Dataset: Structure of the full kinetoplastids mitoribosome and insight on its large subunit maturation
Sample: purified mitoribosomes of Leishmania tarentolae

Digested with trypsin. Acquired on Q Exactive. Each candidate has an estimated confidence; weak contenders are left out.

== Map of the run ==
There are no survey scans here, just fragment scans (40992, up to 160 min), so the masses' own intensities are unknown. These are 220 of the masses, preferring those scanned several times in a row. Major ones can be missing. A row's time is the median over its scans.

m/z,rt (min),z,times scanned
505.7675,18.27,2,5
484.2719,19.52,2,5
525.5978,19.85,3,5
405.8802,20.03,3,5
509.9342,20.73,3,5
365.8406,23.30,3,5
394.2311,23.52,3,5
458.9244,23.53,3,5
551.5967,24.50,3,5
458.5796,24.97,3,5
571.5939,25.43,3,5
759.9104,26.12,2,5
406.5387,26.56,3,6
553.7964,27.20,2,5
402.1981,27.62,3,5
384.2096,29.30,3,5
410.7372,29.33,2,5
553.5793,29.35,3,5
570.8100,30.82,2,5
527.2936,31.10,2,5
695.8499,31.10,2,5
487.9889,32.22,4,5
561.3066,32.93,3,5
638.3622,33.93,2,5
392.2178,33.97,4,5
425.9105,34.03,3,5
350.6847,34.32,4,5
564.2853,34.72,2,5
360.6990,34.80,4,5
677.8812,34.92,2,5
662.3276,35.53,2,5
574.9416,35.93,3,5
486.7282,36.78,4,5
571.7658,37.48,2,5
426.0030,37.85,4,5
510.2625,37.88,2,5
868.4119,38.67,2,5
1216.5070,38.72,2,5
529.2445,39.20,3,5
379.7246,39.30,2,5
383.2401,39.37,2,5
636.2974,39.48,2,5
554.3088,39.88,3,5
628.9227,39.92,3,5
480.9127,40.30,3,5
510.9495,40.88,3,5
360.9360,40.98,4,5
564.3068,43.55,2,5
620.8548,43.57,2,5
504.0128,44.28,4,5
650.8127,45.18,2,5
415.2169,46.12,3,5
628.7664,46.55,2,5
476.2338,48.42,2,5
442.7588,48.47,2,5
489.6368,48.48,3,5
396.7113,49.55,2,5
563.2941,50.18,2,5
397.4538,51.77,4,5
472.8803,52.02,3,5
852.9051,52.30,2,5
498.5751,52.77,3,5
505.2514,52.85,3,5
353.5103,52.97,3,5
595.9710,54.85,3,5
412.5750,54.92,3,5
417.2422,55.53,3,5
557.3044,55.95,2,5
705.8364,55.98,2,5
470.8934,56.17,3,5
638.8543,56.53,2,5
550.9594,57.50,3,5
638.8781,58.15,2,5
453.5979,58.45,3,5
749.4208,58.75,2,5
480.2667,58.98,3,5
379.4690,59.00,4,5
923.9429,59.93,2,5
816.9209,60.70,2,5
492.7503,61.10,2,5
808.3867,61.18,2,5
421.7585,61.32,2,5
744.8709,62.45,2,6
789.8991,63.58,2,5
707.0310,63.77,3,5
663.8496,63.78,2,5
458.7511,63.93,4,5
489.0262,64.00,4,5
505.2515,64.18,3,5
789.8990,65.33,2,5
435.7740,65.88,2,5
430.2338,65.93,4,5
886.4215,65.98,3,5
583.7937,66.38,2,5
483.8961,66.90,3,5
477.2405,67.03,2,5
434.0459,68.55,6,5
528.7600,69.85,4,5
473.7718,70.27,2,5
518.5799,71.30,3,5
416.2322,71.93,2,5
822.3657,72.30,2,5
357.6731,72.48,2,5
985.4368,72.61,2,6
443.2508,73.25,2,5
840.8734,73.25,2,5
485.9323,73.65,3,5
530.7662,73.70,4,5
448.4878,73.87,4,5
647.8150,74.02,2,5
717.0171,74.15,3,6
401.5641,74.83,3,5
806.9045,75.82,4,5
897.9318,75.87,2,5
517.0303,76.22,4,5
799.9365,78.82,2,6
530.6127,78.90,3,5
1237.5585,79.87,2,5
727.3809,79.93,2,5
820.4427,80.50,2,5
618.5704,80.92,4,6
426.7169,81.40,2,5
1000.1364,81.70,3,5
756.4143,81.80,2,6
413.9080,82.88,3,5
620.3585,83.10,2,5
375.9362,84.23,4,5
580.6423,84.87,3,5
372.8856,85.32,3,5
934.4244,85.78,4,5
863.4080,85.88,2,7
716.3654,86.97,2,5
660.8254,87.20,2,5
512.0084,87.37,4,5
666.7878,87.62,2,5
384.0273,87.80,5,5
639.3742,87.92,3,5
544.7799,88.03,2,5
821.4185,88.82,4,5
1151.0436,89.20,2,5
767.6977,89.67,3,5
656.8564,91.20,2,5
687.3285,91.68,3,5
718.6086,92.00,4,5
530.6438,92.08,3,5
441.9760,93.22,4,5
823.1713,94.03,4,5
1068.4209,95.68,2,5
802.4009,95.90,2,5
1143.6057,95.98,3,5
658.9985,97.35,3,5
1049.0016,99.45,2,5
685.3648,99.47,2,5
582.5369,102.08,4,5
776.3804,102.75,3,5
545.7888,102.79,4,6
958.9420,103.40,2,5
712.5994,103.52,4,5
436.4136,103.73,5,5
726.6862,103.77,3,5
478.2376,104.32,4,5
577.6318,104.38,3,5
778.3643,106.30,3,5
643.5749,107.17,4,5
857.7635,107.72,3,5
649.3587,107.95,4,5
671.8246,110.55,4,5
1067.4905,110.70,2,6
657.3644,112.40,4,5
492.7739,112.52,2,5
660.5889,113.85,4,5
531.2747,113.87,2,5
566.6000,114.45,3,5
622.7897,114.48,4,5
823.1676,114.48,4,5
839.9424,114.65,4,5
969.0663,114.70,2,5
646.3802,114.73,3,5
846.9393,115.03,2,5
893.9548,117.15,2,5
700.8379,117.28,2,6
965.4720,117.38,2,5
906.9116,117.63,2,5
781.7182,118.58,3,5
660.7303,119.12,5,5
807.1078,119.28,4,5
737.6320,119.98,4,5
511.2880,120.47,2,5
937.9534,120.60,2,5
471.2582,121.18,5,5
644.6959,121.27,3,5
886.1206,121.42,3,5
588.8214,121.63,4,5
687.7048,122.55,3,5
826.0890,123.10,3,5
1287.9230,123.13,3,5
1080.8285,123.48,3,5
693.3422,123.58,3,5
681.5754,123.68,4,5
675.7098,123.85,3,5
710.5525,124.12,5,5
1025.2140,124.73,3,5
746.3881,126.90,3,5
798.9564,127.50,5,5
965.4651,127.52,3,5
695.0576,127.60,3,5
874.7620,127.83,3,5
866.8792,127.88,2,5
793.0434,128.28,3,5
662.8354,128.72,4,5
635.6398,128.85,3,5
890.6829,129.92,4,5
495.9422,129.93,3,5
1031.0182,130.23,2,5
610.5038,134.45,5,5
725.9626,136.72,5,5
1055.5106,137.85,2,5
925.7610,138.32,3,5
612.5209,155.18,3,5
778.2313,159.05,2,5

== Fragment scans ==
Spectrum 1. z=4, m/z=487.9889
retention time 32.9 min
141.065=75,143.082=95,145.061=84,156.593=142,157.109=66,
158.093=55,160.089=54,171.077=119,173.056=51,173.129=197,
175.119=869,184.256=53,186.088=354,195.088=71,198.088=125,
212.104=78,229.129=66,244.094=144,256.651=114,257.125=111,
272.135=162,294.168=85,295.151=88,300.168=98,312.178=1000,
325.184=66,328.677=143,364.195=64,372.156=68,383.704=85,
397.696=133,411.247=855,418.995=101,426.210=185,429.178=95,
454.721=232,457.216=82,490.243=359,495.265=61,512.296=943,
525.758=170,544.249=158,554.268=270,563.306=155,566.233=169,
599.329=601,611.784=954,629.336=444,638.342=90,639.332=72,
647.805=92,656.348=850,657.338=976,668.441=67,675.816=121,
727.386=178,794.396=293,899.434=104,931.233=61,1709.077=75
Annotated peaks:
175.119,y1 +R
312.178,y2 +H
156.593,y2++
411.247,y3 +V
512.296,y4 +T
256.651,y4++
599.329,y5 +S
300.168,y5++
656.348,y6 +G
328.677,y6++
727.386,y7 +A
364.195,y7++
899.434,y9 +GD
272.135,b2 +RD
457.216,b4 +QG
544.249,b5 +S
657.338,b6 +L
794.396,b7 +H
397.696,b7++
426.210,b8++ +G
454.721,b9++ +G
490.243,b10++ +A
525.758,b11++ +A
554.268,b12++ +G
611.784,b13++ +D
675.816,b15++ +AG
157.109,y1-H2O
158.093,y1-NH3
294.168,y2-H2O
295.151,y2-NH3
495.265,y4-NH3
638.342,y6-H2O
629.336,a6
143.082,int AA
145.061,int GS
173.056,int GD
186.088,int QG
195.088,int HG
244.094,int DQ
257.125,int GGAA
Potential peptides:
  RDQGSLHGGAAGDAGSTVHR (0.99)
Protein: Uncharacterized protein (LtaPh_2206691, A0A640KGV0)

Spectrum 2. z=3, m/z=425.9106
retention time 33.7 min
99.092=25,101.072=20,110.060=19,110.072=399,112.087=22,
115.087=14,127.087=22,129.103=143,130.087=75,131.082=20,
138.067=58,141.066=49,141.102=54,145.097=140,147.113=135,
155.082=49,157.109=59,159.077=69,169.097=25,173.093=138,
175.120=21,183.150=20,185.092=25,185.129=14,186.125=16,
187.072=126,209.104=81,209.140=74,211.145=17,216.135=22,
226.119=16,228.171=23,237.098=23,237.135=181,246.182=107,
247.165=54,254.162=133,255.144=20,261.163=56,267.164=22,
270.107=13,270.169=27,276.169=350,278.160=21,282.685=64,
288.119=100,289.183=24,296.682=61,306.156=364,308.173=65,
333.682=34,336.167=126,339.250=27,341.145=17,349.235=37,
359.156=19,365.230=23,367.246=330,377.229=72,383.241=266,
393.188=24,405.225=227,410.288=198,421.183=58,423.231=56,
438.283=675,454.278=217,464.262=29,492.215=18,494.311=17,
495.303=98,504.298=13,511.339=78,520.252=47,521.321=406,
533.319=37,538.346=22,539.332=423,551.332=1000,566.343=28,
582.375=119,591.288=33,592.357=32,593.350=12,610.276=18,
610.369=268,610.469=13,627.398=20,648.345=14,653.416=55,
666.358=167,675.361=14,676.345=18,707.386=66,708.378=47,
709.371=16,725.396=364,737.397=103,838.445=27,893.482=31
Annotated peaks:
147.113,y1 +K
246.182,y2 +V
383.241,y3 +H
454.278,y4 +A
551.332,y5 +P
276.169,y5++
666.358,y6 +D
333.682,y6++
737.397,y7 +A
838.445,y8 +T
254.162,b2 +RP
367.246,b3 +L
438.283,b4 +A
539.332,b5 +T
270.169,b5++
610.369,b6 +A
725.396,b7 +D
893.482,b9 +PA
129.103,y1-H2O
130.087,y1-NH3
228.171,y2-H2O
365.230,y3-H2O
648.345,y6-H2O
237.135,b2-NH3
349.235,b3-H2O
175.120,b3-H2O++
521.321,b5-H2O
261.163,b5-H2O++
592.357,b6-H2O
296.682,b6-H2O++
707.386,b7-H2O
339.250,a3
410.288,a4
511.339,a5
582.375,a6
141.102,int PA-CO
145.097,int AT-CO
155.082,int AT-H2O
159.077,int AD-CO
169.097,int PA
173.093,int AT
183.150,int PL-CO
185.129,int LA
187.072,int AD
209.104,int AH
211.145,int PL
270.107,int TAD-H2O
288.119,int TAD
306.156,int PAH
308.173,int AHV
359.156,int ATAD
405.225,int PAHV
421.183,int DPAH
110.072,imm(H)
112.087,imm(R-NH3)
Potential peptides:
  RPLATADPAHVK (0.99)
Protein: Uncharacterized protein (LtaPh_1504100, A0A640KC04)

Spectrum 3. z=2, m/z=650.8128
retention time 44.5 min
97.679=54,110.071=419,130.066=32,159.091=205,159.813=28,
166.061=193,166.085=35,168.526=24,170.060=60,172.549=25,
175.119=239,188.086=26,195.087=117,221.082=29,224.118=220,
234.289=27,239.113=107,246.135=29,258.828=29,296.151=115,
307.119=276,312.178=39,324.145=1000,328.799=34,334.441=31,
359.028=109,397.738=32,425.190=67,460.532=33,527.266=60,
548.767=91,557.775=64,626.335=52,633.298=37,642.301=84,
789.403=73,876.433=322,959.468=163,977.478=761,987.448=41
Annotated peaks:
175.119,y1 +R
312.178,y2 +H
527.266,y4 +NT
626.335,y5 +V
789.403,y6 +Y
876.433,y7 +S
977.478,y8 +T
557.775,y9++ +H
324.145,b2 +WH
425.190,b3 +T
959.468,y8-H2O
548.767,y9-H2O++
296.151,a2
642.301,precursor-NH3++
239.113,int HT
110.071,imm(H)
159.091,imm(W)
Potential peptides:
  WHTSYVNTHR (0.99)
Protein: LIM zinc-binding domain-containing protein (LtaPh_3003400, A0A640KMA2)

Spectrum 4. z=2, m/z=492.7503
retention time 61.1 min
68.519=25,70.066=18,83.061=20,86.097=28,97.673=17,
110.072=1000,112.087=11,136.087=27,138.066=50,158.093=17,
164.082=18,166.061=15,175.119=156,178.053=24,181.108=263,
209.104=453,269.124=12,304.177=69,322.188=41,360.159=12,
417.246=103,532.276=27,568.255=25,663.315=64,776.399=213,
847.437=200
Annotated peaks:
175.119,y1 +R
417.246,y3 +LE
532.276,y4 +D
663.315,y5 +M
776.399,y6 +L
847.437,y7 +A
209.104,b2 +HA
322.188,b3 +L
568.255,b5 +MD
158.093,y1-NH3
304.177,b3-H2O
181.108,a2
360.159,int LMD
86.097,imm(L/I)
110.072,imm(H)
112.087,imm(R-NH3)
Potential peptides:
  HALMDLER (0.99)
Protein: Uncharacterized protein (LtaPh_2117000, A0A640KFB9)

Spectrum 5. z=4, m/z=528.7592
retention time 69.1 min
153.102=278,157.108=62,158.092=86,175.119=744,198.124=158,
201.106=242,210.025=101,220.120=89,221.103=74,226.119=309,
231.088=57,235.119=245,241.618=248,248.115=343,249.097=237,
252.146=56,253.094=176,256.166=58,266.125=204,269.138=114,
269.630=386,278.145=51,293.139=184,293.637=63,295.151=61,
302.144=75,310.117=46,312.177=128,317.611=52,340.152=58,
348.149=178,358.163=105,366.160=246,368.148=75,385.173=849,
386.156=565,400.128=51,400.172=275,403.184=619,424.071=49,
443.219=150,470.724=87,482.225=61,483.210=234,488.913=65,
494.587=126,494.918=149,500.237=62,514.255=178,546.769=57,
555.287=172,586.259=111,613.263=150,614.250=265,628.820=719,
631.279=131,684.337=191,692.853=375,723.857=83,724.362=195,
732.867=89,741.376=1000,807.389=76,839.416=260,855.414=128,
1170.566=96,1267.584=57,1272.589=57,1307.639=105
Annotated peaks:
175.119,y1 +R
312.177,y2 +H
443.219,y3 +M
514.255,y4 +A
839.416,y7 +PEV
555.287,y9++ +NR
628.820,y10++ +F
692.853,y11++ +Q
741.376,y12++ +P
494.587,y12+++
266.125,b2 +QH
403.184,b3 +H
500.237,b4 +P
631.279,b5 +M
157.108,y1-H2O
158.092,y1-NH3
295.151,y2-NH3
724.362,y6-H2O
546.769,y9-NH3++
684.337,y11-NH3++
732.867,y12-NH3++
248.115,b2-H2O
249.097,b2-NH3
385.173,b3-H2O
386.156,b3-NH3
482.225,b4-H2O
483.210,b4-NH3
241.618,b4-H2O++
613.263,b5-H2O
614.250,b5-NH3
198.124,int PQ-CO
226.119,int PQ
235.119,int HP
366.160,int HPM
494.918,y12+++ iso1
Potential peptides:
  QHHPMPQFNRPEVAMHR (0.99)
Protein: Uncharacterized protein (LtaPh_2719700, A0A640KKQ5)

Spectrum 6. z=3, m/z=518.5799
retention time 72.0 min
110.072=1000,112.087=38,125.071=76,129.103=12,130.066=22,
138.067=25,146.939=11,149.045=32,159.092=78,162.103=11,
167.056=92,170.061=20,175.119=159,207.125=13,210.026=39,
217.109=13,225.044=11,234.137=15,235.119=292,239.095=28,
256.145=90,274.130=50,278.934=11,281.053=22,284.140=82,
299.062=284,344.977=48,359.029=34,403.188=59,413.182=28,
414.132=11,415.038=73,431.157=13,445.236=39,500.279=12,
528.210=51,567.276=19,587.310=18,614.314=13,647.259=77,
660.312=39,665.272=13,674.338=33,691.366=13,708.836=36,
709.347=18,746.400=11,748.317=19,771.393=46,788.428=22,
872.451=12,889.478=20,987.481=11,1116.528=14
Annotated peaks:
175.119,y1 +R
691.366,y5
788.428,y6 +P
889.478,y7 +T
445.236,y7++
567.276,y9++ +ED
660.312,y10++ +W
708.836,y11++ +P
235.119,b2 +HP
665.272,b5 +WED
500.279,y3-NH3
587.310,y4-NH3
674.338,y5-NH3
771.393,y6-NH3
872.451,y7-NH3
987.481,y8-NH3
1116.528,y9-NH3
217.109,b2-H2O
403.188,b3-H2O
647.259,b5-H2O
748.317,b6-H2O
207.125,a2
256.145,int PW-CO
284.140,int PW
413.182,int PWE
431.157,int WED
528.210,int PWED
110.072,imm(H)
112.087,imm(R-NH3)
159.092,imm(W)
Potential peptides:
  HPWEDTPSSWRR (0.99)
Protein: Enoyl-CoA hydratase/isomerase domain-containing protein (LtaPh_3633800, A0A640KUU3)

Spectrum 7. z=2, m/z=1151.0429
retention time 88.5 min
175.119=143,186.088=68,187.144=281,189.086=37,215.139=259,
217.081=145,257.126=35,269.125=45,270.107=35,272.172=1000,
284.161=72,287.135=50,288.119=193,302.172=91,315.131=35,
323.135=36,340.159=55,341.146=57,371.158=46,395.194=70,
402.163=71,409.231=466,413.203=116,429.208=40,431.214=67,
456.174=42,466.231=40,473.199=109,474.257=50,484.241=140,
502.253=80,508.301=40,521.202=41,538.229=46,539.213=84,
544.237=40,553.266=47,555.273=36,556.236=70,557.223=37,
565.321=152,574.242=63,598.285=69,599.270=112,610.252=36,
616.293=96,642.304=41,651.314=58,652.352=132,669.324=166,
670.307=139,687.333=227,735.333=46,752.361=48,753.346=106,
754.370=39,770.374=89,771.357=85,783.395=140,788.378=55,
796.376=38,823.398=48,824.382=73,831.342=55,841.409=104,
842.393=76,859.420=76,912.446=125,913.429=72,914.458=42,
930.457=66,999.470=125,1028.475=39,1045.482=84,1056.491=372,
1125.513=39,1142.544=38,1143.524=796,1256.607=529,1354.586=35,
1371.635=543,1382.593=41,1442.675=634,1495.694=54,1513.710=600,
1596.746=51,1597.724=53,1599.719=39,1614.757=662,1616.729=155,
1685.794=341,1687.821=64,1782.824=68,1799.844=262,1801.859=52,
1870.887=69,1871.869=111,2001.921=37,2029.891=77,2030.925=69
Annotated peaks:
175.119,y1 +R
272.172,y2 +P
409.231,y3 +H
508.301,y4 +V
565.321,y5 +G
652.352,y6 +S
783.395,y7 +M
912.446,y8 +E
999.470,y9 +S
1056.491,y10 +G
1143.524,y11 +S
1256.607,y12 +I
1371.635,y13 +D
1442.675,y14 +A
1513.710,y15 +A
1614.757,y16 +T
1685.794,y17 +A
1799.844,y18 +N
1870.887,y19 +A
215.139,b2 +TL
302.172,b3 +S
431.214,b4 +E
502.253,b5 +A
616.293,b6 +N
687.333,b7 +A
788.378,b8 +T
859.420,b9 +A
930.457,b10 +A
1045.482,b11 +D
1125.513,y11-H2O
1495.694,y15-H2O
1596.746,y16-H2O
1597.724,y16-NH3
1782.824,y18-NH3
284.161,b3-H2O
413.203,b4-H2O
484.241,b5-H2O
598.285,b6-H2O
599.270,b6-NH3
669.324,b7-H2O
670.307,b7-NH3
770.374,b8-H2O
771.357,b8-NH3
841.409,b9-H2O
842.393,b9-NH3
913.429,b10-NH3
187.144,a2
474.257,a5
186.088,int AN
189.086,int SE-CO
217.081,int SE
257.126,int ANA
269.125,int NAT-H2O
270.107,int SEA-H2O
287.135,int NAT
288.119,int SEA
315.131,int EAN
402.163,int SEAN
Potential peptides:
  TLSEANATAADISGSEMSGVHPR (0.99)
Protein: Uncharacterized protein (LtaPh_0503500, A0A640K7X8)

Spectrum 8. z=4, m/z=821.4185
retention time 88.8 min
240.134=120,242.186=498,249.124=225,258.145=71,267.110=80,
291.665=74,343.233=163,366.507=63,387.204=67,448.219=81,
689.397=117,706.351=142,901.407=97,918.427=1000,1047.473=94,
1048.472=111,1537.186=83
Annotated peaks:
706.351,y6
918.427,y8 +PD
1047.473,y9 +E
242.186,b2 +IK
343.233,b3 +T
689.397,b6 +FAQ
901.407,y8-NH3
240.134,int PAA
249.124,int TF
267.110,int HE
387.204,int PAAF
448.219,int TFAQ
1048.472,y9 iso1
Potential peptides:
  IKTFAQPAAFVPPRVSESATHEPDTQQSSR (0.60)
  other (0.40)
Protein: Uncharacterized protein (LtaPh_0508800, A0A640K953), if the peptide is right

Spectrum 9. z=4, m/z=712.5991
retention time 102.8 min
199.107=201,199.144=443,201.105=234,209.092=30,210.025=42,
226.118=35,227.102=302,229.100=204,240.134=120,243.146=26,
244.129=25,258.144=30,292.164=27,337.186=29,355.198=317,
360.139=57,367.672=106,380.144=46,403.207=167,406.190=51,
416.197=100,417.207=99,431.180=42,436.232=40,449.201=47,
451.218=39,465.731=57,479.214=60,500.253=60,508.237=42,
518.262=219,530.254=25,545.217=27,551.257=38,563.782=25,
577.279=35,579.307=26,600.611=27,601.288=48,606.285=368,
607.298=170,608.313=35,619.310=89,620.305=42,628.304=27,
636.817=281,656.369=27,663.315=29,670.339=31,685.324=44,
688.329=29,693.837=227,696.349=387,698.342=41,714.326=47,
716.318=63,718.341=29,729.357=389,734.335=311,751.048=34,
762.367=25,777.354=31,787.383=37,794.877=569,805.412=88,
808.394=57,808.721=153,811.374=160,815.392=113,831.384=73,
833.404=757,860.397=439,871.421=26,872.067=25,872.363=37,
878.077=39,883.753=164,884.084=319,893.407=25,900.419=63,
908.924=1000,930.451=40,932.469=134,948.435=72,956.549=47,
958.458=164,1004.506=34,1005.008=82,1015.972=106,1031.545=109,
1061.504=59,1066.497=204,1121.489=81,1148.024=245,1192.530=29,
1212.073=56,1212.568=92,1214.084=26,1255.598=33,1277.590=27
Annotated peaks:
696.349,y5
811.374,y6 +D
406.190,y6++
948.435,y7 +H
636.817,y10++ +PAR
693.837,y11++ +N
729.357,y12++ +A
794.877,y13++ +M
530.254,y13+++
860.397,y14++ +M
908.924,y15++ +P
606.285,y15+++
958.458,y16++ +V
1015.972,y17++ +D
1066.497,y18++ +T
1148.024,y19++ +Y
1212.073,y20++ +K
883.753,y22+++ +PE
199.144,b2 +VV
932.469,b8
1031.545,b9 +V
1255.598,y10-NH3
628.304,y10-NH3++
685.324,y11-NH3++
199.107,int PE-CO
201.105,int PM-CO
209.092,int PE-H2O
227.102,int PE
229.100,int PM
240.134,int EK-H2O
258.144,int EK
292.164,int KY
337.186,int PEK-H2O
355.198,int PEK
360.139,int PMM
380.144,int YTD
431.180,int PMMA
479.214,int YTDV
508.237,int KYTD
518.262,int PEKY
545.217,int PMMAN
619.310,int PEKYT
734.335,int PEKYTD
884.084,y22+++ iso1
1212.568,y20++ iso1
Potential peptides:
  VVPEKYTDVPMMANPARHDYMNIR (0.99)
Protein: Uncharacterized protein (LtaPh_1015100, A0A640KAA9)

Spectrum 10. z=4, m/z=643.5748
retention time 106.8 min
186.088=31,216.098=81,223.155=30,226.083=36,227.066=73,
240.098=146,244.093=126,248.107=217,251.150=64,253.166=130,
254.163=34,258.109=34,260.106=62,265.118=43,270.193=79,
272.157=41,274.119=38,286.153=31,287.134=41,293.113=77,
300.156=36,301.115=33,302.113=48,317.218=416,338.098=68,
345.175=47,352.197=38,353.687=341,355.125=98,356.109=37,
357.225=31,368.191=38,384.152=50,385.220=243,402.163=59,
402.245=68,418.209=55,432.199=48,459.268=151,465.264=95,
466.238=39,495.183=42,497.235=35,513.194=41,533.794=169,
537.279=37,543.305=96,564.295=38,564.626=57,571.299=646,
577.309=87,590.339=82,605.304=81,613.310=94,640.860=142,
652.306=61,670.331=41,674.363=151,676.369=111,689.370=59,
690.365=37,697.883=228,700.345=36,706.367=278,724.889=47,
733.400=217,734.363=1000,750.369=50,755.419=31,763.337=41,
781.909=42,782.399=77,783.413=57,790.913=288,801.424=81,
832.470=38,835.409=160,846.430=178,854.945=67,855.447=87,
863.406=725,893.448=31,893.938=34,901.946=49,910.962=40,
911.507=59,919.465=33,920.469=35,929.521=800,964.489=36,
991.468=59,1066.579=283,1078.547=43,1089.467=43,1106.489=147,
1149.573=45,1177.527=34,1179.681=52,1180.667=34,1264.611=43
Annotated peaks:
317.218,y3 +GLK
676.369,y6 +PFD
832.470,y7 +R
929.521,y8 +P
465.264,y8++
1066.579,y9 +H
533.794,y9++
590.339,y10++ +L
640.860,y11++ +T
697.883,y12++ +N
733.400,y13++ +A
790.913,y14++ +D
854.945,y15++ +Q
919.465,y16++ +E
613.310,y16+++
270.193,b2 +LR
385.220,b3 +D
571.299,b4 +W
286.153,b4++
734.363,b5 +Y
863.406,b6 +E
991.468,b7 +Q
1106.489,b8 +D
1177.527,b9 +A
911.507,y8-H2O
689.370,y12-NH3++
724.889,y13-NH3++
781.909,y14-H2O++
782.399,y14-NH3++
846.430,y15-NH3++
253.166,b2-NH3
368.191,b3-NH3
1089.467,b8-NH3
357.225,a3
543.305,a4
706.367,a5
835.409,a6
186.088,int AN
216.098,int NT
223.155,int LH-CO
240.098,int EQ-H2O
244.093,int QD
251.150,int LH
254.163,int PR
258.109,int EQ
265.118,int YE-CO
274.119,int DW-CO
287.134,int ANT
293.113,int YE
301.115,int DAN
302.113,int DW
352.197,int TLH
402.163,int DANT
466.238,int NTLH
670.331,int PRPFDG
855.447,y15++ iso1
Potential peptides:
  LRDWYEQDANTLHPRPFDGLK (0.99)
Protein: Uncharacterized protein (LtaPh_0305800, A0A640K7D3)

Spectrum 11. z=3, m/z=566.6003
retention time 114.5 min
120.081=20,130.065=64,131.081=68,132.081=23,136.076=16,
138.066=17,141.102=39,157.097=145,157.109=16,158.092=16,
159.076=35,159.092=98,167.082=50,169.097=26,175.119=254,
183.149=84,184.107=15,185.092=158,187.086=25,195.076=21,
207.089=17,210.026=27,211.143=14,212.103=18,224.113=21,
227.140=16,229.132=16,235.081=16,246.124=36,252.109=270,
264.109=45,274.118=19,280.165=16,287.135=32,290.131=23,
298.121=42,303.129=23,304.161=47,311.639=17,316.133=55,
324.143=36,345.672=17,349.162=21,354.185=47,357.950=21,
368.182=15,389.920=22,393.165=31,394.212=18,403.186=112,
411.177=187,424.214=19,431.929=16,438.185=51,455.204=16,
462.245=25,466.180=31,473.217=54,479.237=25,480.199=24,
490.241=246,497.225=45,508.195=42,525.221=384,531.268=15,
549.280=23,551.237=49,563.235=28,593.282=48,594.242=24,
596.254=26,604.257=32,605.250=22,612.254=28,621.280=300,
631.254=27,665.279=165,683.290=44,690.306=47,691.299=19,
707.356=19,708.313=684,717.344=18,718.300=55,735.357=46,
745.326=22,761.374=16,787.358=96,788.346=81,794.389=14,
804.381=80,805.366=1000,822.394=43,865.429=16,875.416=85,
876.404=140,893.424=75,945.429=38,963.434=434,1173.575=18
Annotated peaks:
175.119,y1 +R
304.161,y2 +E
490.241,y3 +W
621.280,y4 +M
708.313,y5 +S
805.366,y6 +P
403.186,y6++
876.404,y7 +A
963.434,y8 +S
1173.575,y10 +PL
274.118,b2 +SW
411.177,b3 +H
525.221,b4 +N
311.639,b5++ +P
735.357,b6 +L
368.182,b6++
822.394,b7 +S
893.424,b8 +A
157.109,y1-H2O
158.092,y1-NH3
287.135,y2-NH3
473.217,y3-NH3
690.306,y5-H2O
787.358,y6-H2O
788.346,y6-NH3
945.429,y8-H2O
393.165,b3-H2O
508.195,b4-NH3
604.257,b5-H2O
605.250,b5-NH3
303.129,b5-NH3++
717.344,b6-H2O
804.381,b7-H2O
875.416,b8-H2O
246.124,a2
497.225,a4
794.389,a7
865.429,a8
131.081,int SA-CO
141.102,int AP-CO
157.097,int PS-CO
159.076,int SA
167.082,int PS-H2O
169.097,int AP
183.149,int PL-CO
184.107,int NP-CO
185.092,int PS
211.143,int PL
212.103,int NP
224.113,int HN-CO
252.109,int HN
298.121,int PSM-H2O
316.133,int PSM
324.143,int WH
349.162,int HNP
438.185,int WHN
462.245,int HNPL
631.254,int PSMWE
159.092,imm(W)
Potential peptides:
  SWHNPLSAPSMWER (0.99)
Protein: Uncharacterized protein (LtaPh_0301400, A0A640KCN9)

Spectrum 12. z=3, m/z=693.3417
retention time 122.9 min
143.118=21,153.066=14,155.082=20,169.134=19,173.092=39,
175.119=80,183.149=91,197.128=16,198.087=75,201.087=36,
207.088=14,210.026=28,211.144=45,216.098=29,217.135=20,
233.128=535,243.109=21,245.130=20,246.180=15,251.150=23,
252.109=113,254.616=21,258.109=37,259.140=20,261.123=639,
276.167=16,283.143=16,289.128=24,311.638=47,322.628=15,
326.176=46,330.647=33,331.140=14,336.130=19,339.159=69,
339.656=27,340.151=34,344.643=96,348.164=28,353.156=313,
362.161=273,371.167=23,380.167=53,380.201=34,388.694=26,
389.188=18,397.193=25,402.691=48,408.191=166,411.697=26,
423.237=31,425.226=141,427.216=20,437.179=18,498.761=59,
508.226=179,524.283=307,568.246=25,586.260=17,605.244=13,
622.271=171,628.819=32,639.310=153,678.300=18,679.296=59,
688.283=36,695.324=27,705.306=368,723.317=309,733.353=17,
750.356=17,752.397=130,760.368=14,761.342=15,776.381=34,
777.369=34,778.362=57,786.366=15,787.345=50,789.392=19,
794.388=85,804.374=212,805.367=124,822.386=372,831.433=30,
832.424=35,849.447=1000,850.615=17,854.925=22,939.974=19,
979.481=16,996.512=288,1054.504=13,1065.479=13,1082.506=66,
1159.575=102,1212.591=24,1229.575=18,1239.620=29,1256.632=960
Annotated peaks:
175.119,y1 +R
276.167,y2 +T
423.237,y3 +F
524.283,y4 +T
639.310,y5 +D
752.397,y6 +L
849.447,y7 +P
425.226,y7++
996.512,y8 +F
498.761,y8++
1159.575,y9 +Y
1256.632,y10 +P
628.819,y10++
252.109,b2 +HN
380.167,b3 +Q
508.226,b4 +Q
254.616,b4++
622.271,b5 +N
311.638,b5++
723.317,b6 +T
362.161,b6++
822.386,b7 +V
411.697,b7++
1082.506,b9 +PY
1229.575,b10 +F
259.140,y2-NH3
831.433,y7-H2O
832.424,y7-NH3
979.481,y8-NH3
1239.620,y10-NH3
605.244,b5-NH3
705.306,b6-H2O
353.156,b6-H2O++
804.374,b7-H2O
805.367,b7-NH3
402.691,b7-H2O++
1065.479,b9-NH3
695.324,a6
794.388,a7
1054.504,a9
169.134,int VP-CO
183.149,int PL-CO
197.128,int VP
198.087,int NT-H2O
211.144,int PL
216.098,int NT
217.135,int FP-CO
233.128,int PY-CO
243.109,int NQ
245.130,int FP
261.123,int PY
371.167,int NQQ
408.191,int PYF
427.216,int PLDT
733.353,int PYFPLD
Potential peptides:
  HNQQNTVPYFPLDTFTR (0.99)
Protein: Ribosomal protein S6 (LtaPh_3404400, A0A640KX95)

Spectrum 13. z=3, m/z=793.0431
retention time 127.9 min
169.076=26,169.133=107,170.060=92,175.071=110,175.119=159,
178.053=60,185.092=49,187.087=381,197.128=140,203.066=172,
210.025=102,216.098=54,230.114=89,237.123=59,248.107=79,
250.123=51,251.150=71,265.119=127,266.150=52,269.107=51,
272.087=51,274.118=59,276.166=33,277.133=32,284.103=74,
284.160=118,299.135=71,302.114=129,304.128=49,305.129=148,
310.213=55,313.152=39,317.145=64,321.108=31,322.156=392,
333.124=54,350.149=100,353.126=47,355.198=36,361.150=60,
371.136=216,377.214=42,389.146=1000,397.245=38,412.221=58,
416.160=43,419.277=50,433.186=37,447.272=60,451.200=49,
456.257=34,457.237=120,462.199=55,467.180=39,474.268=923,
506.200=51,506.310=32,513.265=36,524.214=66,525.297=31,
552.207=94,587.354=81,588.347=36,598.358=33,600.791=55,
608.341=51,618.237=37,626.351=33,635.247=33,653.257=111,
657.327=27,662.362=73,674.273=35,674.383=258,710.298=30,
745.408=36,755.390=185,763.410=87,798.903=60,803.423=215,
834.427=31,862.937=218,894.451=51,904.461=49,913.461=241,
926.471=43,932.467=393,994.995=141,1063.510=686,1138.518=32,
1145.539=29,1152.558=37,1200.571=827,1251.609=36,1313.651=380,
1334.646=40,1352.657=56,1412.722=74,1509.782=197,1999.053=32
Annotated peaks:
175.119,y1 +R
276.166,y2 +T
377.214,y3 +T
474.268,y4 +P
587.354,y5 +I
674.383,y6 +S
803.423,y7 +E
932.467,y8 +E
1063.510,y9 +M
1200.571,y10 +H
600.791,y10++
1313.651,y11 +L
657.327,y11++
1412.722,y12 +V
1509.782,y13 +P
755.390,y13++
798.903,y14++ +S
834.427,y15++ +A
862.937,y16++ +G
913.461,y17++ +T
994.995,y18++ +Y
1145.539,y20++ +DW
203.066,b2 +SD
389.146,b3 +W
552.207,b4 +Y
653.257,b5 +T
456.257,y4-H2O
457.237,y4-NH3
904.461,y17-H2O++
371.136,b3-H2O
635.247,b5-H2O
175.071,a2
361.150,a3
524.214,a4
169.133,int PV-CO
185.092,int SP
197.128,int PV
216.098,int GAS
230.114,int TGA
237.123,int YT-CO
251.150,int LH
265.119,int YT
266.150,int SPV-H2O
269.107,int HM
274.118,int DW-CO
284.160,int SPV
302.114,int DW
310.213,int PVL
313.152,int GASP
317.145,int TGAS
322.156,int WY-CO
350.149,int WY
355.198,int ASPV
397.245,int SPVL
433.186,int WYT-H2O
447.272,int PVLH
451.200,int WYT
Potential peptides:
  SDWYTGASPVLHMEESIPTTR (0.99)
Protein: Uncharacterized protein (LtaPh_1500700, A0A640KBX9)

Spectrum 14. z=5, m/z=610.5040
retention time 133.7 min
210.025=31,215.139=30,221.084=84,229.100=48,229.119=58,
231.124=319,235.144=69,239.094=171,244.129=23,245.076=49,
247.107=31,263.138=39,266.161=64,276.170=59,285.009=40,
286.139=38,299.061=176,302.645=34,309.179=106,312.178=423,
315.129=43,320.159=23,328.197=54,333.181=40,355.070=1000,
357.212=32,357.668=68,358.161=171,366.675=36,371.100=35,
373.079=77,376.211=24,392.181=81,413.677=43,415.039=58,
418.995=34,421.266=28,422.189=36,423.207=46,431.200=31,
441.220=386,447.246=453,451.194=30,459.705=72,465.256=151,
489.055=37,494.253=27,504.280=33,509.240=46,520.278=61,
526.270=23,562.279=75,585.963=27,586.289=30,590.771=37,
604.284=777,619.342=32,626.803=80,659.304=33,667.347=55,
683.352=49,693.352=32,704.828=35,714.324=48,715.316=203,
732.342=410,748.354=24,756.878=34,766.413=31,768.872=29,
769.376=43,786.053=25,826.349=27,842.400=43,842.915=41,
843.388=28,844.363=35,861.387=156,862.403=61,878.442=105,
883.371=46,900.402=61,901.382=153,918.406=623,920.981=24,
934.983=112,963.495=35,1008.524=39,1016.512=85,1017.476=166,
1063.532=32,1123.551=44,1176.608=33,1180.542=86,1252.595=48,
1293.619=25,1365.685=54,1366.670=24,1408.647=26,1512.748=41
Annotated peaks:
312.178,y2 +HR
441.220,y3 +E
604.284,y4 +Y
302.645,y4++
732.342,y5 +Q
366.675,y5++
861.387,y6 +E
431.200,y6++
918.406,y7 +G
459.705,y7++
1017.476,y8 +V
509.240,y8++
1180.542,y9 +Y
590.771,y9++
1293.619,y10 +I
1408.647,y11 +D
704.828,y11++
768.872,y12++ +K
842.400,y13++ +F
786.053,y19+++
328.197,b3 +AQK
465.256,b4 +H
693.352,b6 +PM
1008.524,b9 +TTL
1123.551,b10 +D
562.279,b10++
1252.595,b11 +E
626.803,b11++
1365.685,b12 +L
683.352,b12++
1512.748,b13 +F
756.878,b13++
878.442,b15++ +KD
585.963,b15+++
934.983,b16++ +I
1016.512,b17++ +Y
423.207,y3-H2O
714.324,y5-H2O
715.316,y5-NH3
357.668,y5-H2O++
358.161,y5-NH3++
844.363,y6-NH3
422.189,y6-H2O++
900.402,y7-H2O
901.382,y7-NH3
451.194,y7-NH3++
447.246,b4-H2O
215.139,int TL
229.100,int PM
229.119,int LD
235.144,int YV-CO
244.129,int KD
245.076,int DE
263.138,int YV
266.161,int KH
276.170,int FK
286.139,int VGE
315.129,int GEQ
320.159,int YVG
357.212,int KDI
392.181,int DIY
494.253,int KHPM
504.280,int LFKD
520.278,int KDIY
659.304,int PMTTLD
769.376,y12++ iso1
Potential peptides:
  AQKHPMTTLDELFKDIYVGEQYEHR (0.99)
Protein: pyruvate dehydrogenase (acetyl-transferring) (LtaPh_1813400, A0A640KF87)

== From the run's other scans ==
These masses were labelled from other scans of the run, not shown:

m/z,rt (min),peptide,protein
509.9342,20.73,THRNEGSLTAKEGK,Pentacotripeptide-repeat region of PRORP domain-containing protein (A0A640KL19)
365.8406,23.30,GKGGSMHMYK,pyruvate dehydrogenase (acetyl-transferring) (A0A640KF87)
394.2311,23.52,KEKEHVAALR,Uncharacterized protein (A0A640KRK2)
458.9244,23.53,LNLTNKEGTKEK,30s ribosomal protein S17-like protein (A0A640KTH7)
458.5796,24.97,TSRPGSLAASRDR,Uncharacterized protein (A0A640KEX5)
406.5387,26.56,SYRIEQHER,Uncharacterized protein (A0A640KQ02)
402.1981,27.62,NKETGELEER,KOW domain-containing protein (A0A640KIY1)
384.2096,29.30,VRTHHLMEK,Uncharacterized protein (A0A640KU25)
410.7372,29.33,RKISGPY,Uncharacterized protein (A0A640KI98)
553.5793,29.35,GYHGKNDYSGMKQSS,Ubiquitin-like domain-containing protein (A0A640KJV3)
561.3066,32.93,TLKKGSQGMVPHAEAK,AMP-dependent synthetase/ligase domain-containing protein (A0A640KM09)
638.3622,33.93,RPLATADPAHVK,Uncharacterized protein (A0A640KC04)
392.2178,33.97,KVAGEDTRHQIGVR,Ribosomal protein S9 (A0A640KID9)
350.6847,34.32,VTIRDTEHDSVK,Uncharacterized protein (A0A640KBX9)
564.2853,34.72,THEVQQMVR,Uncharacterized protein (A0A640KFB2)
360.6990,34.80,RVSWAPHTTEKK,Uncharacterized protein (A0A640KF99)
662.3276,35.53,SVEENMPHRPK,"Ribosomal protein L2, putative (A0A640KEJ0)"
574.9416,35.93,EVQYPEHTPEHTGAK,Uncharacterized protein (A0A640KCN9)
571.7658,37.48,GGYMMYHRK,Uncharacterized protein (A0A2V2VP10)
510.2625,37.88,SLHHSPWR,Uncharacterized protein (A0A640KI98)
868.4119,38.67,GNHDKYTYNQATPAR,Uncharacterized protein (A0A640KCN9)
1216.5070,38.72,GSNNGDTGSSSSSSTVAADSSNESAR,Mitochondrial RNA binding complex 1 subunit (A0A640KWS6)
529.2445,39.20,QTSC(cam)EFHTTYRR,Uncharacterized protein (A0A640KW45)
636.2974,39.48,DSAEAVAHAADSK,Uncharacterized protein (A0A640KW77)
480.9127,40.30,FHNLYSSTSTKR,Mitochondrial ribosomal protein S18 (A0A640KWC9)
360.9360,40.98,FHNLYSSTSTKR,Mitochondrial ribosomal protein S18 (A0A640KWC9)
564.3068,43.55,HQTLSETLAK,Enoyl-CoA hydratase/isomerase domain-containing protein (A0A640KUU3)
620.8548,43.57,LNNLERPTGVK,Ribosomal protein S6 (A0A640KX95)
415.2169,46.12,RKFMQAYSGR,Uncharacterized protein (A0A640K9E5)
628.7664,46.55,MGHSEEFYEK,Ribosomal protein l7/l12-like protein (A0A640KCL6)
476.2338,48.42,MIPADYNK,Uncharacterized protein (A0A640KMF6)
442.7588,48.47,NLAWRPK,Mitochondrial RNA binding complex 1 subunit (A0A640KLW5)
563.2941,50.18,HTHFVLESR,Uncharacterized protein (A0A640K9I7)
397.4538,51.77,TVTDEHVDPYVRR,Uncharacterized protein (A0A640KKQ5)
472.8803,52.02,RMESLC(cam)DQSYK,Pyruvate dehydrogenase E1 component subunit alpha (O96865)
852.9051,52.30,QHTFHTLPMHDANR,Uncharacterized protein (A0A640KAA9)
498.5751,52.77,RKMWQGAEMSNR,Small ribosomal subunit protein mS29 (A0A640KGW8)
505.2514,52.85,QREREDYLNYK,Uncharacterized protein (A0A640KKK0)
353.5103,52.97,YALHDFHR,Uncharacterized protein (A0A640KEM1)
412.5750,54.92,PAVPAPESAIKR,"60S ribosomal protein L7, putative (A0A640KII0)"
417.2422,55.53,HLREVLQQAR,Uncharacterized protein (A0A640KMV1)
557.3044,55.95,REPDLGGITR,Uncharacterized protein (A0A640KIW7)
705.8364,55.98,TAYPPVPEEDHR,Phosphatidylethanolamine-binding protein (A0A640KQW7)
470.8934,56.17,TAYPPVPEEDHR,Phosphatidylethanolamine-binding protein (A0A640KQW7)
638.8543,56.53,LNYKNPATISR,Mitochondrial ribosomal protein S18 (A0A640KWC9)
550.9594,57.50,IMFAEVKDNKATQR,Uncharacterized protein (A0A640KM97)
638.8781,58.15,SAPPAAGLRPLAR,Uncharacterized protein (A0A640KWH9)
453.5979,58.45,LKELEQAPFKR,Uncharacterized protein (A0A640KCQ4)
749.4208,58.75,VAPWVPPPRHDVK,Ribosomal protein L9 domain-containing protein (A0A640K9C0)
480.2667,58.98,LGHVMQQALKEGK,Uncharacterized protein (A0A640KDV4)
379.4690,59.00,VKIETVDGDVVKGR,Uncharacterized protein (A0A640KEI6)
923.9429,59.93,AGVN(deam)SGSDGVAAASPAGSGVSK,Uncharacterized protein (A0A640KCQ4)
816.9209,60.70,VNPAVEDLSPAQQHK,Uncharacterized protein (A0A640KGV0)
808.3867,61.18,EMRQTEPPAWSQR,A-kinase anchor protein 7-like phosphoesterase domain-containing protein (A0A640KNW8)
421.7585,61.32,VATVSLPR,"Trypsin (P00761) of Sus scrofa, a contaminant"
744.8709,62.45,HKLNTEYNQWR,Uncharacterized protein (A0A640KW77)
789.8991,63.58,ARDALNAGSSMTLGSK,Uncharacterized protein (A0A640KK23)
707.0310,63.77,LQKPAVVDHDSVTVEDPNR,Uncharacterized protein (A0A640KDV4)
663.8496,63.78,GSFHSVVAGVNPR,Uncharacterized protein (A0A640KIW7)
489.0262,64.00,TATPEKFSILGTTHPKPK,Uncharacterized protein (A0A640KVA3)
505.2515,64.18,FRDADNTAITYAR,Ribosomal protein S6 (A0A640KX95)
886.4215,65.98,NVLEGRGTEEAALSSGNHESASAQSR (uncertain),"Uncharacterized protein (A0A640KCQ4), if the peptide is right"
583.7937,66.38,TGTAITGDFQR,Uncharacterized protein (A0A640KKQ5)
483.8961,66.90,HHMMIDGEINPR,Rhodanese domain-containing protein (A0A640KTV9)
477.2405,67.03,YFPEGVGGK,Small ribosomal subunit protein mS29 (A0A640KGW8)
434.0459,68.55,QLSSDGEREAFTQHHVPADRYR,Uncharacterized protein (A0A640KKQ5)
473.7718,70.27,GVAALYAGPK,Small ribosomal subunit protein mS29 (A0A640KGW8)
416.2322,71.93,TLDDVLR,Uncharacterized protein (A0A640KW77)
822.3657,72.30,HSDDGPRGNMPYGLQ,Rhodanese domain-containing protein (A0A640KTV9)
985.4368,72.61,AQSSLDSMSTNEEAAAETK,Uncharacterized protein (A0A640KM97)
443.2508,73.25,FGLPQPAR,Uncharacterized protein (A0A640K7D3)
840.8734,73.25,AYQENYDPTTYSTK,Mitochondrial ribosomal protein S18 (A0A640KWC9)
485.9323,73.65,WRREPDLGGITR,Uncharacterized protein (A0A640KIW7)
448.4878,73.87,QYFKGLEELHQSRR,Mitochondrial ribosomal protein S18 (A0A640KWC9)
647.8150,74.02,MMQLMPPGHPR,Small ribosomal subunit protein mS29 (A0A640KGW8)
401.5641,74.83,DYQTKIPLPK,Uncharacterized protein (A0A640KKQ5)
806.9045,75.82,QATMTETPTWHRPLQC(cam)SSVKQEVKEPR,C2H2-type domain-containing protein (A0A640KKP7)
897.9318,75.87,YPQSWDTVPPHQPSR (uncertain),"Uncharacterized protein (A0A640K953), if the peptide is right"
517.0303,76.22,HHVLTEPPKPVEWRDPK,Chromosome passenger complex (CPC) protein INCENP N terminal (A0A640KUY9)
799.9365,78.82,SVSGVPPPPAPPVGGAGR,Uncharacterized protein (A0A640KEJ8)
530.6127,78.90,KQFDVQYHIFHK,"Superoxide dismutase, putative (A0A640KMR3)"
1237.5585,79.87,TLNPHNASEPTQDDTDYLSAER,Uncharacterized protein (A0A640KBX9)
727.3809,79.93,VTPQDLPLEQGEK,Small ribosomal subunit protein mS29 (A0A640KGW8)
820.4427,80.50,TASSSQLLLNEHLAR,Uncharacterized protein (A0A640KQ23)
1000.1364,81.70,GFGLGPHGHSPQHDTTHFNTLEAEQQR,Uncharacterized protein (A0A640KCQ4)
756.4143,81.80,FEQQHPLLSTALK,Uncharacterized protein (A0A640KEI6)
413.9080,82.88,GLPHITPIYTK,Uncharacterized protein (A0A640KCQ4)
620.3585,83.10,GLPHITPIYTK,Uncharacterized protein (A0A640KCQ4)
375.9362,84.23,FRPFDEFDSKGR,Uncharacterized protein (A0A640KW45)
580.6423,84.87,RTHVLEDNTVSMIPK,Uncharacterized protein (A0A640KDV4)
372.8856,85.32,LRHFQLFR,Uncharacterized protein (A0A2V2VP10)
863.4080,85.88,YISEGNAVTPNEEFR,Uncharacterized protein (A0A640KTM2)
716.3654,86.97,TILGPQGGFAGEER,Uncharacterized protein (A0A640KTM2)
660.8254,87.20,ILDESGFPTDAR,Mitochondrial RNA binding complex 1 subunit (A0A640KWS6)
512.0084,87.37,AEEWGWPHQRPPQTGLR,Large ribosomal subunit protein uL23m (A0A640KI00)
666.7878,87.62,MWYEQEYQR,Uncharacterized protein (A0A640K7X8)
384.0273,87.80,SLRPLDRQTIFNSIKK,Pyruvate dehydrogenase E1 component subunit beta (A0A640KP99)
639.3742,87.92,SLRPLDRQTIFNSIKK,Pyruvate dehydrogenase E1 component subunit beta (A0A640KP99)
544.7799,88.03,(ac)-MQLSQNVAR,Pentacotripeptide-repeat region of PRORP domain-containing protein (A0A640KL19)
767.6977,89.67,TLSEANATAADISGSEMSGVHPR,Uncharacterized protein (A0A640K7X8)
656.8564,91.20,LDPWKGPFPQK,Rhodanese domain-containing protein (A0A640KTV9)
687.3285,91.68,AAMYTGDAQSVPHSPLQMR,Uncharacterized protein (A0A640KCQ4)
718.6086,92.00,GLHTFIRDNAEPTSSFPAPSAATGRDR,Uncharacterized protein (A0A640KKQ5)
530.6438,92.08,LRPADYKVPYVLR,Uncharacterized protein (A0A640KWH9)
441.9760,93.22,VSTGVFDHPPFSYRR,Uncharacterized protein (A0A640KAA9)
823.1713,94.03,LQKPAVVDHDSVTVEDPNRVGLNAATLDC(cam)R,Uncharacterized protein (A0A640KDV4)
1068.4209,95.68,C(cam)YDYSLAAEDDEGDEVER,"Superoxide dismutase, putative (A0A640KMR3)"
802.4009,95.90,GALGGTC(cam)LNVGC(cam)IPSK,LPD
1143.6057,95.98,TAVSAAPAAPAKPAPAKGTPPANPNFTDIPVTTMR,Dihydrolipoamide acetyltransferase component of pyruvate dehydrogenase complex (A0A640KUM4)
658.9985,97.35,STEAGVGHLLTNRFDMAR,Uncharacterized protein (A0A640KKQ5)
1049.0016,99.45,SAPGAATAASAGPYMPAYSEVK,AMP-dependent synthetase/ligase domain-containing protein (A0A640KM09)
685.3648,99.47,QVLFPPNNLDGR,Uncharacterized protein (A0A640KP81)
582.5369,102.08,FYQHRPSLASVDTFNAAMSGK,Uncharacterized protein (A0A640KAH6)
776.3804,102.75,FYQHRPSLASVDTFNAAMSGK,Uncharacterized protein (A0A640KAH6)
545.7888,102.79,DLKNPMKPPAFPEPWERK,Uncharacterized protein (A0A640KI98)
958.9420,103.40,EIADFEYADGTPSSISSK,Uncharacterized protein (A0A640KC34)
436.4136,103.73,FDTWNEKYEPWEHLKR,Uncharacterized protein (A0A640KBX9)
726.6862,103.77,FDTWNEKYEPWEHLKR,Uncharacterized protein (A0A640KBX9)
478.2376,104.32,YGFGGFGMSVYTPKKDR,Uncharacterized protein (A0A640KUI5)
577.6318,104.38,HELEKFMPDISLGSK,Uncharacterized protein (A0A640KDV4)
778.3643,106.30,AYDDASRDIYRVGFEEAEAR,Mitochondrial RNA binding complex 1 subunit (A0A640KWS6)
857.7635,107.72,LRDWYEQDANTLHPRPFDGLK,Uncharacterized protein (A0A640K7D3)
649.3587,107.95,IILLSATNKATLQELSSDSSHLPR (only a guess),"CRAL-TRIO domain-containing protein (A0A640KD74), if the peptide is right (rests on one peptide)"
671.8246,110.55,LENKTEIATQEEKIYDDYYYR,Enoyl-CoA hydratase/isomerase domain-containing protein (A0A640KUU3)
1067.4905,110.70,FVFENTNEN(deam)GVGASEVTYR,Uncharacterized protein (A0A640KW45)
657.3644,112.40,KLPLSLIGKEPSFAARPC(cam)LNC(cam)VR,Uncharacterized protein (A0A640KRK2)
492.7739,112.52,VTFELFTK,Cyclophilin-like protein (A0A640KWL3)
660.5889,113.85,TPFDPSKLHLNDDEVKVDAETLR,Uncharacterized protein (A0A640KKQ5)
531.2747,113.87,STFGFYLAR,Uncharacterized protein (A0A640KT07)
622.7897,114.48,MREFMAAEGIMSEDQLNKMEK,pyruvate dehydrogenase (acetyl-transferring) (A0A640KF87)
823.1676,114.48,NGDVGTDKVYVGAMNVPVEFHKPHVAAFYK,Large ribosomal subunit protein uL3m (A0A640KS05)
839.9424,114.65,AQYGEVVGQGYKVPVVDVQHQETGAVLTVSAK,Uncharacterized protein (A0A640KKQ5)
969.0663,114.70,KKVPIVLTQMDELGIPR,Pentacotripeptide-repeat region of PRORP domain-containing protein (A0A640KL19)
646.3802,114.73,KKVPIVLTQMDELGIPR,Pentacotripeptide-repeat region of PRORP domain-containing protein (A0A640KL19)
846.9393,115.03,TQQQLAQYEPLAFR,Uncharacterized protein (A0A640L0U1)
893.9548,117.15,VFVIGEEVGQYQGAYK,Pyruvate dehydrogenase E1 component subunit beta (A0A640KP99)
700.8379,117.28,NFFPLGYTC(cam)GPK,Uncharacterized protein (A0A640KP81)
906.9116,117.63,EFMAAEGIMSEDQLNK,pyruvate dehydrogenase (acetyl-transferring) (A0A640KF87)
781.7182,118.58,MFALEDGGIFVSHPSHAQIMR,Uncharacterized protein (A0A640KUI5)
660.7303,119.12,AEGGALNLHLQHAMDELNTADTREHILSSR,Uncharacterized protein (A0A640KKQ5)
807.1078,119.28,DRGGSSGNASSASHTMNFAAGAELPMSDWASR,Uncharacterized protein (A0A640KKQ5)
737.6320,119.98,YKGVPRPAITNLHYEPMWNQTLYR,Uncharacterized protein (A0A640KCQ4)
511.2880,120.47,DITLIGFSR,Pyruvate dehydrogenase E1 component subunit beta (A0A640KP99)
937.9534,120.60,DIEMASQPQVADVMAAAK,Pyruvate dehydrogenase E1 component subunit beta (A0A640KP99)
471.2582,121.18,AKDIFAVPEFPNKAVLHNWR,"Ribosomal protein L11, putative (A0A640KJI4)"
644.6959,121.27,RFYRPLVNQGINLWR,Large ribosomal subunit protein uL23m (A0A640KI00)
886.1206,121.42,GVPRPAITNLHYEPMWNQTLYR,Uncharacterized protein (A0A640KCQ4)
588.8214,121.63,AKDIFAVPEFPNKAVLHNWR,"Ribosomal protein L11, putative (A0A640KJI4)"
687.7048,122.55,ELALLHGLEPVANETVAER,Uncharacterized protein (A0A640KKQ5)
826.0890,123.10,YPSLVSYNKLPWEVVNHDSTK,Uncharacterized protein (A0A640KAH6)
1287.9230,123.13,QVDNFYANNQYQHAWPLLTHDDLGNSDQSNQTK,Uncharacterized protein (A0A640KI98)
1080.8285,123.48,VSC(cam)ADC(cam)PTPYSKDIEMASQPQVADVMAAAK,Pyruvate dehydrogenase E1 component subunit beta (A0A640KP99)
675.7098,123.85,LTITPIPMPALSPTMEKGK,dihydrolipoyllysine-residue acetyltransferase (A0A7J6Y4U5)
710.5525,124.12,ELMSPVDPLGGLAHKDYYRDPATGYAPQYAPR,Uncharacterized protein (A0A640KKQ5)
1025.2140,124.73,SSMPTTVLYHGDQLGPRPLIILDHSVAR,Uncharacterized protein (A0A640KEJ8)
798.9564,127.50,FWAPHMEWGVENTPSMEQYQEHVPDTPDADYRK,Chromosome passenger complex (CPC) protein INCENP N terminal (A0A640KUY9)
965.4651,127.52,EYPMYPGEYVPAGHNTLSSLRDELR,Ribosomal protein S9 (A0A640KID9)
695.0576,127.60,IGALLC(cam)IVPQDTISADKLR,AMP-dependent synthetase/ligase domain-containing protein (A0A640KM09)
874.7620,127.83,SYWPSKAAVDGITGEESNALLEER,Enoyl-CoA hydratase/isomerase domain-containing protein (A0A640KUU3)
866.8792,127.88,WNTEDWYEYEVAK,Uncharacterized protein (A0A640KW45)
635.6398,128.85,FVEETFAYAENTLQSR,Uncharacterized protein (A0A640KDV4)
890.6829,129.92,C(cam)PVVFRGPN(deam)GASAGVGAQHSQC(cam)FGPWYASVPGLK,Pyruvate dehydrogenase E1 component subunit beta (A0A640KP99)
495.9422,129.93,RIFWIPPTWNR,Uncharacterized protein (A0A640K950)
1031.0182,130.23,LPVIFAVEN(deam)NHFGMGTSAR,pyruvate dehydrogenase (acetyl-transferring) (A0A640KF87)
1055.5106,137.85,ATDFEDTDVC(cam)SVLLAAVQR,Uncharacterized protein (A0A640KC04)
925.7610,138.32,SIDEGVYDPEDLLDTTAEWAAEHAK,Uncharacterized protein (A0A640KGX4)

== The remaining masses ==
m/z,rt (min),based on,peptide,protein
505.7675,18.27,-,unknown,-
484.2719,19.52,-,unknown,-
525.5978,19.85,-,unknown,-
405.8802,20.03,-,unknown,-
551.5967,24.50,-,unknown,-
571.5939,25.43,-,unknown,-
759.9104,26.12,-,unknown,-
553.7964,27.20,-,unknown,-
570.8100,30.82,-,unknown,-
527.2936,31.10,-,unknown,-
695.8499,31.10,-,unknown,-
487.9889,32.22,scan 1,RDQGSLHGGAAGDAGSTVHR,Uncharacterized protein (A0A640KGV0)
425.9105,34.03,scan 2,RPLATADPAHVK,Uncharacterized protein (A0A640KC04)
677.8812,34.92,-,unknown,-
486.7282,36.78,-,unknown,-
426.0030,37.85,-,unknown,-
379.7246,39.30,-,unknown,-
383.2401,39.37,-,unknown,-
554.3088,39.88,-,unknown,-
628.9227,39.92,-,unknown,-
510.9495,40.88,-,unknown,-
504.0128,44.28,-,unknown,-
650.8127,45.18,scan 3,WHTSYVNTHR,LIM zinc-binding domain-containing protein (A0A640KMA2)
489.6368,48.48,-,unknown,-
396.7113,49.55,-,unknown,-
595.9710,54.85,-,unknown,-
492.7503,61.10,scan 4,HALMDLER,Uncharacterized protein (A0A640KFB9)
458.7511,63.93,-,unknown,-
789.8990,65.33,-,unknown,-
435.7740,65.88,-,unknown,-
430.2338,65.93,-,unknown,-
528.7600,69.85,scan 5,QHHPMPQFNRPEVAMHR,Uncharacterized protein (A0A640KKQ5)
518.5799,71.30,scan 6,HPWEDTPSSWRR,Enoyl-CoA hydratase/isomerase domain-containing protein (A0A640KUU3)
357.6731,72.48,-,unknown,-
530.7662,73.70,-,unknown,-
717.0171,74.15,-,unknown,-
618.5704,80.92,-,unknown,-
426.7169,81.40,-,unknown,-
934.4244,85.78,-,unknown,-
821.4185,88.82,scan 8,IKTFAQPAAFVPPRVSESATHEPDTQQSSR (uncertain),"Uncharacterized protein (A0A640K953), if the peptide is right"
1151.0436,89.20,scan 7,TLSEANATAADISGSEMSGVHPR,Uncharacterized protein (A0A640K7X8)
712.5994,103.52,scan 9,VVPEKYTDVPMMANPARHDYMNIR,Uncharacterized protein (A0A640KAA9)
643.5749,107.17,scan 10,LRDWYEQDANTLHPRPFDGLK,Uncharacterized protein (A0A640K7D3)
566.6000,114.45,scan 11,SWHNPLSAPSMWER,Uncharacterized protein (A0A640KCN9)
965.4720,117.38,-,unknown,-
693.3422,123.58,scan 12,HNQQNTVPYFPLDTFTR,Ribosomal protein S6 (A0A640KX95)
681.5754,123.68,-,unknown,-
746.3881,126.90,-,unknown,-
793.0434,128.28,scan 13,SDWYTGASPVLHMEESIPTTR,Uncharacterized protein (A0A640KBX9)
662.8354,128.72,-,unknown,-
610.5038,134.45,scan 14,AQKHPMTTLDELFKDIYVGEQYEHR,pyruvate dehydrogenase (acetyl-transferring) (A0A640KF87)
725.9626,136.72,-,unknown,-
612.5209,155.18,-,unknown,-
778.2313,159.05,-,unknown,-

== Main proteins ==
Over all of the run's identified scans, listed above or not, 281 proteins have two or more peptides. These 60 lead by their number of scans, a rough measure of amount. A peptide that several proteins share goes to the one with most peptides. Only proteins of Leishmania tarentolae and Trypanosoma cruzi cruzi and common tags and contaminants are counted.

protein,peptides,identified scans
"pyruvate dehydrogenase (acetyl-transferring) (LtaPh_1813400, A0A640KF87)",56,736
"Uncharacterized protein (LtaPh_2719700, A0A640KKQ5)",119,624
"Uncharacterized protein (LtaPh_1612200, A0A640KCQ4)",138,623
"Enoyl-CoA hydratase/isomerase domain-containing protein (LtaPh_3633800, A0A640KUU3)",95,388
"Pyruvate dehydrogenase E1 component subunit beta (LtaPh_2518000, A0A640KP99)",40,388
"Uncharacterized protein (LtaPh_2209500, A0A640KGX4)",76,346
"Uncharacterized protein (LtaPh_2706400, A0A640KK59)",77,308
"Uncharacterized protein (LtaPh_1507700, A0A640KDV4)",66,306
"Pentacotripeptide-repeat region of PRORP domain-containing protein (LtaPh_2904451, A0A640KL19)",63,300
"Mitochondrial RNA binding complex 1 subunit (LtaPh_3327400, A0A640KWS6)",65,279
"Uncharacterized protein (LtaPh_2409100, A0A640KI98)",71,274
"Uncharacterized protein (LtaPh_2005600, A0A640KEI6)",46,234
"Dihydrolipoamide acetyltransferase component of pyruvate dehydrogenase complex (LtaPh_3627200, A0A640KUM4)",34,229
"Chromosome passenger complex (CPC) protein INCENP N terminal (LtaPh_3539500, A0A640KUY9)",61,215
"Uncharacterized protein (LtaPh_3535400, A0A640KU25)",40,186
"Mitochondrial ribosomal protein S18 (LtaPh_3623400, A0A640KWC9)",33,179
"Uncharacterized protein (LtaPh_3618400, A0A640KW77)",45,176
"Uncharacterized protein (LtaPh_3300100, A0A640KW45)",37,175
"Ribosomal protein S9 (LtaPh_2314400, A0A640KID9)",45,174
"Small ribosomal subunit protein mS29 (LtaPh_1200400, A0A640KGW8)",37,174
"Uncharacterized protein (LtaPh_0503500, A0A640K7X8)",36,168
"Uncharacterized protein (LtaPh_1500700, A0A640KBX9)",30,156
"Uncharacterized protein (LtaPh_2206691, A0A640KGV0)",33,151
"Dihydrolipoyl dehydrogenase (LtaPh_3235200, A0A640KRD1)",32,143
"Ribosomal protein S8 (LtaPh_1808100, A0A640KDX6)",34,137
"Uncharacterized protein (LtaPh_3007200, A0A640KLP6)",26,136
"Uncharacterized protein (LtaPh_3032500, A0A640KPI4)",41,135
"Uncharacterized protein (LtaPh_0801200, A0A640KAH6)",22,133
"Uncharacterized protein (LtaPh_1504100, A0A640KC04)",30,131
"Uncharacterized protein (LtaPh_2117000, A0A640KFB9)",39,124
"30s ribosomal protein S17-like protein (LtaPh_3538600, A0A640KTH7)",22,123
"Uncharacterized protein (LtaPh_3408100, A0A640KRK2)",24,120
"Uncharacterized protein (LtaPh_2624200, A0A640KK23)",28,118
"Large ribosomal subunit protein uL29m (LtaPh_0402500, A0A640K7U3)",37,117
"Small ribosomal subunit protein mS41 (LtaPh_3306500, A0A640KQY2)",27,116
"Uncharacterized protein (LtaPh_3028900, A0A640KMF6)",35,115
"Uncharacterized protein (LtaPh_0302100, A0A640K950)",31,114
"Phosphatidylethanolamine-binding protein (LtaPh_3218800, A0A640KQW7)",17,114
"Uncharacterized protein (LtaPh_0305800, A0A640K7D3)",27,113
"Ubiquitin-like domain-containing protein (LtaPh_2522800, A0A640KJV3)",27,111
"Ribosomal protein L11, putative (LtaPh_2722900, A0A640KJI4)",35,109
"Uncharacterized protein (LtaPh_1706900, A0A640KEJ8)",34,106
"Large ribosomal subunit protein uL4m (LtaPh_1112600, A0A640KBE3)",27,106
"Mitochondrial RNA binding complex 1 subunit (LtaPh_2119400, A0A640KLW5)",32,103
"Superoxide dismutase, putative (LtaPh_3027600, A0A640KMR3)",18,101
"Uncharacterized protein (LtaPh_0805500, A0A640KEM1)",18,100
"Treble clef zinc finger domain-containing protein (LtaPh_1803400, A0A640KEX0)",34,99
"AMP-dependent synthetase/ligase domain-containing protein (LtaPh_3006500, A0A640KM09)",36,98
"Ribosomal protein L2, putative (LtaPh_0802700, A0A640KEJ0)",23,98
"Uncharacterized protein (LtaPh_1015100, A0A640KAA9)",18,98
"Rhodanese domain-containing protein (LtaPh_3035700, A0A640KTV9)",19,97
"Uncharacterized protein (LtaPh_1513400, A0A640KIL4)",24,95
"Dihydrolipoamide acetyltransferaselike protein (LtaPh_2105601, A0A640KEZ3)",14,95
"Uncharacterized protein (LtaPh_2211700, A0A640KGL0)",19,94
"Uncharacterized protein (LtaPh_2822600, A0A640KM97)",29,89
"Large ribosomal subunit protein mL43 (LtaPh_3120200, A0A640KQ43)",25,89
"Uncharacterized protein (LtaPh_2809900, A0A640KKK0)",17,88
"Uncharacterized protein (LtaPh_3315600, A0A640KQV2)",29,86
"Uncharacterized protein (LtaPh_0301400, A0A640KCN9)",23,85
"Uncharacterized protein (LtaPh_3642500, A0A640KVA3)",17,85